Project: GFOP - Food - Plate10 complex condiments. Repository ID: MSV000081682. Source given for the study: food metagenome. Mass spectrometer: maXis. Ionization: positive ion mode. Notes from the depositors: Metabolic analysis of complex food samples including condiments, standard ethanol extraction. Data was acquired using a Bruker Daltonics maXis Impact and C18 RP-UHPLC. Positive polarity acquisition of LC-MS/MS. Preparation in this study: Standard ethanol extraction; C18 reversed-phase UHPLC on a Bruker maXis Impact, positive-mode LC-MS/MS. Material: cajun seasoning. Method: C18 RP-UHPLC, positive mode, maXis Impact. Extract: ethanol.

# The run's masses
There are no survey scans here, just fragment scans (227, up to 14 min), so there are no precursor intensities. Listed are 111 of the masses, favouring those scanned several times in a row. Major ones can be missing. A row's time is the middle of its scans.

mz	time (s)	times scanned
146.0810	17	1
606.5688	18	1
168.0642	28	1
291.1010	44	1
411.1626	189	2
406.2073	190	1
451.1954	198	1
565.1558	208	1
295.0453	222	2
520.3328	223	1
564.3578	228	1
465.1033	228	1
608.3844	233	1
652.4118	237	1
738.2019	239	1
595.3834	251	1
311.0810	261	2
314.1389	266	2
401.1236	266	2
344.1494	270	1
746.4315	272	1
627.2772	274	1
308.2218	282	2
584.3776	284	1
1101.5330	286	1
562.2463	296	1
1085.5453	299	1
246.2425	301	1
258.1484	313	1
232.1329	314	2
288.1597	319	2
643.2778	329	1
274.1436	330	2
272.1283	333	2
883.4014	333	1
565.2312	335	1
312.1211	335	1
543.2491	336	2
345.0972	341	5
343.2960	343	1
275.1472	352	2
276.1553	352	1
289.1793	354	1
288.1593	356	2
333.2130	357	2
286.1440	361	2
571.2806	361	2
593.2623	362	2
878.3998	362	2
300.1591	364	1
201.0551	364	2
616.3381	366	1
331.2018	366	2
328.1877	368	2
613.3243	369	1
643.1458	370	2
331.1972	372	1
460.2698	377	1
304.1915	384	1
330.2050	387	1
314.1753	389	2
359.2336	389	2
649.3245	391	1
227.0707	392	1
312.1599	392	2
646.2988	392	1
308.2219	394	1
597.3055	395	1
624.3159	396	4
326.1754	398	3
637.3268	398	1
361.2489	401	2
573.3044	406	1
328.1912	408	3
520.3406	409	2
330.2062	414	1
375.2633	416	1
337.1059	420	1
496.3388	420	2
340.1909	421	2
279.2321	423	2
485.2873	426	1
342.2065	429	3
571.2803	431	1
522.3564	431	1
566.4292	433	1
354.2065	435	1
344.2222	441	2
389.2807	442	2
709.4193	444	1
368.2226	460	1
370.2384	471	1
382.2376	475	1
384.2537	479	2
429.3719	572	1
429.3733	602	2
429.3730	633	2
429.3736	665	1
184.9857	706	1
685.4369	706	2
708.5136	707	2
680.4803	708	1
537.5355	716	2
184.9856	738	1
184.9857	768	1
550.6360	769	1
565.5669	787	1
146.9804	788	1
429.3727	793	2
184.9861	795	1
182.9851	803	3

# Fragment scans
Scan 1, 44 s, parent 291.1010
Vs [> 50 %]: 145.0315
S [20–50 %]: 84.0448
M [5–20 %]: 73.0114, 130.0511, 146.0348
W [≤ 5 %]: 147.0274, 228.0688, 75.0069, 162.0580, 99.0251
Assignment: Tentatively CC=CSCC(NC(=O)CCC(N)C(=O)O)C(=O)O (C11H18N2O5S, [M+H]+). (p = 0.63). Likely class: Carboxylic acids and derivatives.
Annotated peaks:
73.0114: C3H5S+
84.0448: C4H6NO+
145.0315: C6H9O2S+ (loss of C5H10N2O3)
147.0274: C9H7S+
228.0688: C10H14NO3S+ (loss of CH5NO2)
Ranked candidates for C11H18N2O5S [M+H]+:
CC=CSCC(NC(=O)CCC(N)C(=O)O)C(=O)O (0.63)
something else (0.37)

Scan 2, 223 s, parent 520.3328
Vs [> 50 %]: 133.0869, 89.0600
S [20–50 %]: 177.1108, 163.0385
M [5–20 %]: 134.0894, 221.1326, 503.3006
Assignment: Likely undecaethylene glycol, OCCOCCOCCOCCOCCOCCOCCOCCOCCOCCOCCO (C22H46O12, [M+NH4]+). A better scan would help confirm this. (p = 0.79).
Annotated peaks:
89.0600: C4H9O2+ (*CCOCCO)
133.0869: C6H13O3+ (*CCOCCOCCO)
163.0385: C9H7O3+
221.1326: C17H17+
Ranked candidates for C22H46O12 [M+NH4]+:
undecaethylene glycol, OCCOCCOCCOCCOCCOCCOCCOCCOCCOCCOCCO (0.79)
CCOC(O)COCCOCCOCCOCCOCCOCCOCCOCCOCCO (0.06)
something else (0.15)

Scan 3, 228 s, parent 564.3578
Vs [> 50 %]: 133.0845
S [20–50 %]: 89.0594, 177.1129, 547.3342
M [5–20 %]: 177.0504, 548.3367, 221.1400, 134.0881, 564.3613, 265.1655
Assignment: dodecaethylene glycol, OCCOCCOCCOCCOCCOCCOCCOCCOCCOCCOCCOCCO; C24H50O13, [M+NH4]+. No standard was run.

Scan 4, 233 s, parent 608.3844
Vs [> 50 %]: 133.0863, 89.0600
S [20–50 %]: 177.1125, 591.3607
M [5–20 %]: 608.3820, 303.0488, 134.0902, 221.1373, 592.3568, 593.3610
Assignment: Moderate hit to HO-PEG13-OH, OCCOCCOCCOCCOCCOCCOCCOCCOCCOCCOCCOCCOCCO; C26H54O14 as [M+NH4]+. The formula is firmer than the structure.
Annotated peaks:
89.0600: C4H9O2+
133.0863: C6H13O3+
177.1125: C8H17O4+
608.3820: precursor

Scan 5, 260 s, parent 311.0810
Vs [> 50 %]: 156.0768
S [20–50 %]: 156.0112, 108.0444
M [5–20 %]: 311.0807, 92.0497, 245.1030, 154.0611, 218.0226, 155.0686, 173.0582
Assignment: Likely Sulfadimethoxine, COc1cc(NS(=O)(=O)c2ccc(N)cc2)nc(OC)n1 (C12H14N4O4S, [M+H]+). (p = 0.79). Likely class: Benzene and substituted derivatives.
Annotated peaks:
92.0497: C6H6N+ (*c1ccc(N)cc1)
108.0444: C6H6NO+
154.0611: C6H8N3O2+ (*Nc1cc(OC)nc(OC)n1)
156.0112: C6H6NO2S+ (*S(=O)(=O)c1ccc(N)cc1)
156.0768: C6H10N3O2+ (*Nc1cc(OC)nc(OC)n1)
218.0226: C6H8N3O4S+ (*S(=O)(=O)Nc1cc(OC)nc(OC)n1)
245.1030: C12H13N4O2+ (loss of H2O2S)
311.0807: precursor
Ranked candidates for C12H14N4O4S [M+H]+:
Sulfadimethoxine, COc1cc(NS(=O)(=O)c2ccc(N)cc2)nc(OC)n1 (0.79)
sulphamoprine, COc1cc(OC)nc(NS(=O)(=O)c2ccc(N)cc2)n1 (0.09)
Sulfadoxine, COc1ncnc(NS(=O)(=O)c2ccc(N)cc2)c1OC (0.05)
something else (0.07)

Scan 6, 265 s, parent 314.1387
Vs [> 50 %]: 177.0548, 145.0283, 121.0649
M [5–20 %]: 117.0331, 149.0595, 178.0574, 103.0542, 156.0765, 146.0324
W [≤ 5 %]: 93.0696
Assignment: Neutral formula C18H19NO4 ([M+H]+); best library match feruloyltyramine, SMILES COc1cc(C=CC(=O)NCCc2ccc(O)cc2)ccc1O. Compound class: Benzenoids > Phenols.
Annotated peaks:
93.0696: C7H9+
103.0542: C8H7+
117.0331: C8H5O+ (loss of C10H15NO3)
121.0649: C8H9O+ (*CCc1ccc(O)cc1)
145.0283: C9H5O2+ (loss of C9H15NO2)
149.0595: C9H9O2+ (*C=Cc1ccc(O)c(OC)c1)
177.0548: C10H9O3+ feruloyl acylium

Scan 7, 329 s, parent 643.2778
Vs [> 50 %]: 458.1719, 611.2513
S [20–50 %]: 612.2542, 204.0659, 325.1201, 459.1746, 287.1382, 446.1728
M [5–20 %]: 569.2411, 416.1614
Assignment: Tentatively Ep-PxB-6, C=CC1=C(C)C(=Cc2[nH]c(C3c4[nH]c(Cc5[nH]c(C=O)c(C)c5CCO)c(C)c4C(=O)C3C(=O)OC)c(CCC(=O)O)c2C)NC1=O (C35H38N4O8, [M+H]+). (p = 0.65). Likely class: Tetrapyrroles and derivatives.
Annotated peaks:
204.0659: C11H10NO3+
287.1382: C16H19N2O3+
325.1201: C21H15N3O+•
416.1614: C24H22N3O4+
458.1719: C26H24N3O5+ (loss of C9H15NO3)
611.2513: C34H35N4O7+ (loss of CH4O)
Ranked candidates for C35H38N4O8 [M+H]+:
Ep-PxB-6, C=CC1=C(C)C(=Cc2[nH]c(C3c4[nH]c(Cc5[nH]c(C=O)c(C)c5CCO)c(C)c4C(=O)C3C(=O)OC)c(CCC(=O)O)c2C)NC1=O (0.65)
something else (0.35)

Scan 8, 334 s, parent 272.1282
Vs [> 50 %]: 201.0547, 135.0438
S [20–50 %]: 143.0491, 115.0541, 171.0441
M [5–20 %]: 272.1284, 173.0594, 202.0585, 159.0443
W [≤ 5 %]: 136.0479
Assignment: Putatively Piperyline (C16H17NO3, [M+H]+): O=C(C=CC=Cc1ccc2c(c1)OCO2)N1CCCC1 Regioisomers cannot be ruled out by MS2. Class: Organoheterocyclic compounds > Benzodioxoles.
Annotated peaks:
115.0541: C9H7+ (loss of C7H11NO3)
135.0438: C8H7O2+ (loss of C8H11NO)
143.0491: C10H7O+ (loss of C6H11NO2)
159.0443: C10H7O2+ (loss of C6H11NO)
171.0441: C11H7O2+ (loss of C5H11NO)
173.0594: C11H9O2+ (*C=CC=Cc1ccc2c(c1)OCO2)
201.0547: C12H9O3+ (*C(=O)C=CC=Cc1ccc2c(c1)OCO2)
272.1284: precursor

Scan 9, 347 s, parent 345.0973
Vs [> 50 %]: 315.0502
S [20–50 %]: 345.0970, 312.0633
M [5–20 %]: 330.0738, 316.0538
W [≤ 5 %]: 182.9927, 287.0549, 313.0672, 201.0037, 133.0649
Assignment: Putatively Nevadensin (C18H16O7, [M+H]+): COc1ccc(-c2cc(=O)c3c(O)c(OC)c(O)c(OC)c3o2)cc1 Regioisomers cannot be ruled out by MS2.
Annotated peaks:
133.0649: C9H9O+
201.0037: C7H5O7+ (loss of C11H12)
287.0549: C15H11O6+ (loss of C3H6O)
312.0633: C17H12O6+•
315.0502: C16H11O7+ (loss of C2H6)
330.0738: C17H14O7+•
345.0970: precursor

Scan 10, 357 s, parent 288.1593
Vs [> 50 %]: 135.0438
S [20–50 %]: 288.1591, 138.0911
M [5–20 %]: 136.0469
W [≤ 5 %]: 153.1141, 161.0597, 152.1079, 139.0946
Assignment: [M+H]+, C17H21NO3, O=C(C=CCCc1ccc2c(c1)OCO2)N1CCCCC1, Piperanine [level 2] Stereochemistry is not determined. (Organoheterocyclic compounds / Benzodioxoles).
Annotated peaks:
135.0438: C8H7O2+ methylenedioxybenzyl or methoxybenzoyl
138.0911: C8H12NO+ (*C=CC(=O)N1CCCCC1)
152.1079: C9H14NO+ (*CC=CC(=O)N1CCCCC1)
161.0597: C10H9O2+ (loss of C7H13NO)
288.1591: precursor

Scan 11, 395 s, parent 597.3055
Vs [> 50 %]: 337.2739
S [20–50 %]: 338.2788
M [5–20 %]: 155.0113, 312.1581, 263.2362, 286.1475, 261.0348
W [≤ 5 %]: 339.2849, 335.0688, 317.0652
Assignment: A weak lead: LPI 18:2, C27H49O12P, [M+H]+. (p = 0.66).
Annotated peaks:
155.0113: C3H8O5P+
263.2362: C18H31O+
312.1581: C16H24O6+•
337.2739: C21H37O3+

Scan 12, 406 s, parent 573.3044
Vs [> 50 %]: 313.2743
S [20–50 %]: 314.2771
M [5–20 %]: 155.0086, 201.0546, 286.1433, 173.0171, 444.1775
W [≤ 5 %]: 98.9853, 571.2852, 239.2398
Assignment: A weak lead: LPI 16:0, C25H49O12P, [M+H]+. A better scan would help confirm this. (p = 0.69).
Annotated peaks:
201.0546: C12H9O3+
313.2743: C19H37O3+

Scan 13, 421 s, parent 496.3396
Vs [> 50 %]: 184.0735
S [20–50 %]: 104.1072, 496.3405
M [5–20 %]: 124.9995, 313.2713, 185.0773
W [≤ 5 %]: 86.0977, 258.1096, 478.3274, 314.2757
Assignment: [M+H]+ of LPC 16:0, C24H50NO7P (rule-based lipid annotation). Branching and the place of the chain on the backbone are not determined.
Annotated peaks:
104.1072: C5H14NO+
124.9995: C2H6O4P+
184.0735: C5H15NO4P+
258.1096: C8H21NO6P+
496.3405: precursor

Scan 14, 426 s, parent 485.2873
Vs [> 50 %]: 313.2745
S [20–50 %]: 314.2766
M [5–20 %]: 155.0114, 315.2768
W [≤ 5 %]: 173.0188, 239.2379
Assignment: C22H45O9P, seen as [M+H]+: LPG 16:0. The spectrum gives chain length, not branching or attachment site. Class: lysophosphatidylglycerol.
Annotated peaks:
155.0114: C3H8O5P+
239.2379: C16H31O+
313.2745: C19H37O3+ (loss of C3H9O6P)

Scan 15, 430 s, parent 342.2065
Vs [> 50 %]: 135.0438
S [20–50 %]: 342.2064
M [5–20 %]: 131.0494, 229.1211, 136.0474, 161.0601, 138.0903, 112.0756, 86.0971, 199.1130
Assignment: [M+H]+, C21H27NO3, O=C(C=CCCCCC=Cc1ccc2c(c1)OCO2)N1CCCCC1, Pipernonaline [level 2] No standard was run, so an isomer is possible.
Annotated peaks:
86.0971: C5H12N+ (*N1CCCCC1)
112.0756: C6H10NO+ (*C(=O)N1CCCCC1)
131.0494: C9H7O+
135.0438: C8H7O2+
161.0601: C10H9O2+ (*CC=Cc1ccc2c(c1)OCO2)
342.2064: precursor

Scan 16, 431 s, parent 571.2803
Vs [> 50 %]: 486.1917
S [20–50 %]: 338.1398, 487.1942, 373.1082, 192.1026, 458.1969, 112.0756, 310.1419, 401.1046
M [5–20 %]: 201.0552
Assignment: Tentatively O=C(C1C=CC(c2ccc3c(c2)OCO3)C(C=Cc2ccc3c(c2)OCO3)C1C(=O)N1CCCCC1)N1CCCCC1 or a related isomer (C34H38N2O6, [M+H]+). (p = 0.51). Likely class: Benzodioxoles.
Annotated peaks:
112.0756: C6H10NO+
192.1026: C11H14NO2+
201.0552: C12H9O3+
310.1419: C16H22O6+•
338.1398: C20H20NO4+
373.1082: C23H17O5+ (loss of C11H22N2O)
458.1969: C28H28NO5+ (loss of C6H11NO)
486.1917: C29H28NO6+ (loss of C5H11N)
Ranked candidates for C34H38N2O6 [M+H]+:
O=C(C1C=CC(c2ccc3c(c2)OCO3)C(C=Cc2ccc3c(c2)OCO3)C1C(=O)N1CCCCC1)N1CCCCC1 (0.29)
O=C(C1C=CC(c2ccc3c(c2)OCO3)C(C(=O)N2CCCCC2)C1C=Cc1ccc2c(c1)OCO2)N1CCCCC1 (0.13)
Pipercyclobutanamide A(rel), O=C(C=CC1C(C=Cc2ccc3c(c2)OCO3)C(C(=O)N2CCCCC2)C1c1ccc2c(c1)OCO2)N1CCCCC1 (0.05)
O=C(C=CC1C(c2ccc3c(c2)OCO3)C=CC(C(=O)N2CCCCC2)C1c1ccc2c(c1)OCO2)N1CCCCC1 (0.05)
O=C(C1C(C=Cc2ccc3c(c2)OCO3)C(C=Cc2ccc3c(c2)OCO3)C1C(=O)N1CCCCC1)N1CCCCC1 (0.03)
something else (0.45)

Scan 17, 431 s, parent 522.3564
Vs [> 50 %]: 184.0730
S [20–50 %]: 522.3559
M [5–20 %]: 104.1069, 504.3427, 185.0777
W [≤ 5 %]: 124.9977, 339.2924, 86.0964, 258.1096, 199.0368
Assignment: Fragments are those of a lysophosphatidylcholine. Mass fits LPC 18:1, C26H52NO7P, as [M+H]+. Double-bond position and branching are not determined.
Annotated peaks:
104.1069: C5H14NO+
184.0730: C5H15NO4P+
522.3559: precursor

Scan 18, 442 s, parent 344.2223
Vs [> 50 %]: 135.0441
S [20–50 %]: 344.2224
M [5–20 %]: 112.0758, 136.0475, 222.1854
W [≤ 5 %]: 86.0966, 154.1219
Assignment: Putatively Piperolein B (C21H29NO3, [M+H]+): O=C(CCCCCCC=Cc1ccc2c(c1)OCO2)N1CCCCC1.
Annotated peaks:
86.0966: C5H12N+ (*N1CCCCC1)
112.0758: C6H10NO+ (*C(=O)N1CCCCC1)
135.0441: C8H7O2+
154.1219: C9H16NO+ (*CCCC(=O)N1CCCCC1)
222.1854: C14H24NO+ (*C=CCCCCCCC(=O)N1CCCCC1)
344.2224: precursor

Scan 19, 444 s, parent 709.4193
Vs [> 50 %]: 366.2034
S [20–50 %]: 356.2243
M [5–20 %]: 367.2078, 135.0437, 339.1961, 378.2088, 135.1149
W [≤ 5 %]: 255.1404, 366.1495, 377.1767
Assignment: Elutes with scan 18, and the two masses fit one molecule, C21H29NO3, as [M+H]+ there and [2M+Na]+ here. Likely Piperolein B, O=C(CCCCCCC=Cc1ccc2c(c1)OCO2)N1CCCCC1 (C21H29NO3, [2M+Na]+). (p = 0.75). Likely class: Benzodioxoles. Another ion of the same compound would help confirm this.
Annotated peaks:
135.0437: C8H7O2+
339.1961: C22H27O3+
356.2243: C25H28N2+•
366.1495: C25H20NO2+
366.2034: C21H29NNaO3+

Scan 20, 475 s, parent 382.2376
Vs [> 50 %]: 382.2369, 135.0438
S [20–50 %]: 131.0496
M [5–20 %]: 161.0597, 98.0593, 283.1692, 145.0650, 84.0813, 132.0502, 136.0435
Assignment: Tentatively O=C(C=CC=CCCCCCCC=Cc1ccc2c(c1)OCO2)N1CCCC1 or a related isomer (C24H31NO3, [M+H]+). (p = 0.60). Likely class: Benzodioxoles.
Annotated peaks:
84.0813: C5H10N+
98.0593: C5H8NO+
131.0496: C9H7O+
135.0438: C8H7O2+
145.0650: C10H9O+
161.0597: C10H9O2+
283.1692: C19H23O2+ (loss of C5H9NO)
382.2369: precursor

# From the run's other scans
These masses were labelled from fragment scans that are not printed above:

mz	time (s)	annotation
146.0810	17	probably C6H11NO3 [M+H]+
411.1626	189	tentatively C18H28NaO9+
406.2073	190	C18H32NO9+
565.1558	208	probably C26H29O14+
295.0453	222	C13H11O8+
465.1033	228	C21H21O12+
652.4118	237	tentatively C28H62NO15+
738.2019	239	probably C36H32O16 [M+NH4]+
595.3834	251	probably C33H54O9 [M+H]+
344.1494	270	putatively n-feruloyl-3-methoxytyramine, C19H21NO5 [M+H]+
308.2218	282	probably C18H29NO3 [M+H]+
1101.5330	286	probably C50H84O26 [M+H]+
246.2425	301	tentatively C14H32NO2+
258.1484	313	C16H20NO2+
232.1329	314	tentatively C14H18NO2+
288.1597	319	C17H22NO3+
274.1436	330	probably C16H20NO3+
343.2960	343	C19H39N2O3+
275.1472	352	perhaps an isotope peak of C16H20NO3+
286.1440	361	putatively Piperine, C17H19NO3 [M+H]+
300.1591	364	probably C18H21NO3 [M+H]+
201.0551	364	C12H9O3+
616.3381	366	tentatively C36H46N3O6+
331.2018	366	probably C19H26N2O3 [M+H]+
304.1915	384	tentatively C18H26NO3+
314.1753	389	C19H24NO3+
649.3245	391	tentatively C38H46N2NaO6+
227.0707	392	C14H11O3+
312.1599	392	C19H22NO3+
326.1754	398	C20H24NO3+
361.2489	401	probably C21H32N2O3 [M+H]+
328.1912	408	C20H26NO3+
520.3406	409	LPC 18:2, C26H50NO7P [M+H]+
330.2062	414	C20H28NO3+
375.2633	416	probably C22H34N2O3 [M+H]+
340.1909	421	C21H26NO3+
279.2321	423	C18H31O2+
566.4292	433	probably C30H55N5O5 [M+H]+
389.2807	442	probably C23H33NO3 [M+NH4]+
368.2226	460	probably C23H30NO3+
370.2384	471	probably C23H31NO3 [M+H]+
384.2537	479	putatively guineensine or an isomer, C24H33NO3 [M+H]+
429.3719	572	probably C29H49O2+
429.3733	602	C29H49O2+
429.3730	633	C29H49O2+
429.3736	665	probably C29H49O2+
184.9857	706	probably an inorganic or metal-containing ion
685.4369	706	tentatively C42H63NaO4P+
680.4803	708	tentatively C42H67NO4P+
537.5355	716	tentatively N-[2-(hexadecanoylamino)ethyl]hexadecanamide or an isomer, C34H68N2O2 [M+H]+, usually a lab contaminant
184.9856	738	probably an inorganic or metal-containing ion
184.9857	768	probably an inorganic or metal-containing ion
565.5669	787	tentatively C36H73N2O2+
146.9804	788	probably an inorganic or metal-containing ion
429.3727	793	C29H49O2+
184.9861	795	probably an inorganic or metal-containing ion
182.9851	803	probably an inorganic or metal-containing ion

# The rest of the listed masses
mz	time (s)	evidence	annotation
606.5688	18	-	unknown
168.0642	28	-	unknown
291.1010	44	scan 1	tentatively CC=CSCC(NC(=O)CCC(N)C(=O)O)C(=O)O, C11H18N2O5S [M+H]+
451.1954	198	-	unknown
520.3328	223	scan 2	likely undecaethylene glycol, C22H46O12 [M+NH4]+, usually a lab contaminant
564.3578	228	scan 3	likely dodecaethylene glycol, C24H50O13 [M+NH4]+, usually a lab contaminant
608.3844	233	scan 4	tentatively HO-PEG13-OH or an isomer, C26H54O14 [M+NH4]+, usually a lab contaminant
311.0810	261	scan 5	likely Sulfadimethoxine, C12H14N4O4S [M+H]+, often an added standard
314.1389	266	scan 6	putatively feruloyltyramine, C18H19NO4 [M+H]+
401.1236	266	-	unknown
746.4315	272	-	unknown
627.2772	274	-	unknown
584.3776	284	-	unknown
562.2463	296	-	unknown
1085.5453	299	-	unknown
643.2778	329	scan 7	tentatively Ep-PxB-6, C35H38N4O8 [M+H]+
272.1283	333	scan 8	putatively Piperyline, C16H17NO3 [M+H]+
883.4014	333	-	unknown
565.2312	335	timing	probably [2M+Na]+ of the molecule that gives 272.1283 (putatively Piperyline)
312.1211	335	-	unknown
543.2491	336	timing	probably [2M+H]+ of the molecule that gives 272.1283 (putatively Piperyline)
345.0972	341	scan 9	putatively Nevadensin, C18H16O7 [M+H]+
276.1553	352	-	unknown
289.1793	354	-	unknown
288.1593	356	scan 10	putatively Piperanine, C17H21NO3 [M+H]+
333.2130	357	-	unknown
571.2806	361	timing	probably [2M+H]+ of the molecule that gives 286.1440 (putatively Piperine)
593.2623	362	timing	probably [2M+Na]+ of the molecule that gives 286.1440 (putatively Piperine)
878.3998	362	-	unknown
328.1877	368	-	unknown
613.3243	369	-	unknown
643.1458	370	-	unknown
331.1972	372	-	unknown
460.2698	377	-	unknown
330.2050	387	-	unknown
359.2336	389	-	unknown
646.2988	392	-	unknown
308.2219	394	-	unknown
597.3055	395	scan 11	tentatively LPI 18:2, C27H49O12P [M+H]+
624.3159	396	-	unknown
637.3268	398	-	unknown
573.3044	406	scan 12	tentatively LPI 16:0, C25H49O12P [M+H]+
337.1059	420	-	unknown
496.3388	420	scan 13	LPC 16:0, C24H50NO7P [M+H]+
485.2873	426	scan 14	putatively LPG 16:0, C22H45O9P [M+H]+
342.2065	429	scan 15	putatively Pipernonaline, C21H27NO3 [M+H]+
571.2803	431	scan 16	tentatively O=C(C1C=CC(c2ccc3c(c2)OCO3)C(C=Cc2ccc3c(c2)OCO3)C1C(=O)N1CCCCC1)N1CCCCC1 or an isomer, C34H38N2O6 [M+H]+
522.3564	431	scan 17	LPC 18:1, C26H52NO7P [M+H]+
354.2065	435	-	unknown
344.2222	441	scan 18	putatively Piperolein B, C21H29NO3 [M+H]+
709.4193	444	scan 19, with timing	probably [2M+Na]+ of the molecule that gives 344.2222 (putatively Piperolein B)
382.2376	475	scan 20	tentatively O=C(C=CC=CCCCCCCC=Cc1ccc2c(c1)OCO2)N1CCCC1 or an isomer, C24H31NO3 [M+H]+
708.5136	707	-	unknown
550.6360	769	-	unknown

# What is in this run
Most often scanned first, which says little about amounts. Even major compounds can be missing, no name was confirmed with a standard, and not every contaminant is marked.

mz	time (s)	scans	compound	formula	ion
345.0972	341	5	putatively Nevadensin	C18H16O7	[M+H]+
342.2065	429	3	putatively Pipernonaline	C21H27NO3	[M+H]+
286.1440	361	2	putatively Piperine	C17H19NO3	[M+H]+
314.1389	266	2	putatively feruloyltyramine	C18H19NO4	[M+H]+
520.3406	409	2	LPC 18:2	C26H50NO7P	[M+H]+
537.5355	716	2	tentatively N-[2-(hexadecanoylamino)ethyl]hexadecanamide or an isomer, usually a lab contaminant	C34H68N2O2	[M+H]+
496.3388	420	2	LPC 16:0	C24H50NO7P	[M+H]+
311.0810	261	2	likely Sulfadimethoxine, often an added standard	C12H14N4O4S	[M+H]+
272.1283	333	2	putatively Piperyline	C16H17NO3	[M+H]+
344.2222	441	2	putatively Piperolein B	C21H29NO3	[M+H]+
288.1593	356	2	putatively Piperanine	C17H21NO3	[M+H]+
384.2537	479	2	putatively guineensine or an isomer	C24H33NO3	[M+H]+
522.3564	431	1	LPC 18:1	C26H52NO7P	[M+H]+
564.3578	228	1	likely dodecaethylene glycol, usually a lab contaminant	C24H50O13	[M+NH4]+
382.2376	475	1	tentatively O=C(C=CC=CCCCCCCC=Cc1ccc2c(c1)OCO2)N1CCCC1 or an isomer	C24H31NO3	[M+H]+
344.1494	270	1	putatively n-feruloyl-3-methoxytyramine	C19H21NO5	[M+H]+
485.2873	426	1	putatively LPG 16:0	C22H45O9P	[M+H]+
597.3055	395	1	tentatively LPI 18:2	C27H49O12P	[M+H]+
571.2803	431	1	tentatively O=C(C1C=CC(c2ccc3c(c2)OCO3)C(C=Cc2ccc3c(c2)OCO3)C1C(=O)N1CCCCC1)N1CCCCC1 or an isomer	C34H38N2O6	[M+H]+
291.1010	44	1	tentatively CC=CSCC(NC(=O)CCC(N)C(=O)O)C(=O)O	C11H18N2O5S	[M+H]+
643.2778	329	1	tentatively Ep-PxB-6	C35H38N4O8	[M+H]+
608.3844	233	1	tentatively HO-PEG13-OH or an isomer, usually a lab contaminant	C26H54O14	[M+NH4]+
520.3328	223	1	likely undecaethylene glycol, usually a lab contaminant	C22H46O12	[M+NH4]+
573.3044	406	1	tentatively LPI 16:0	C25H49O12P	[M+H]+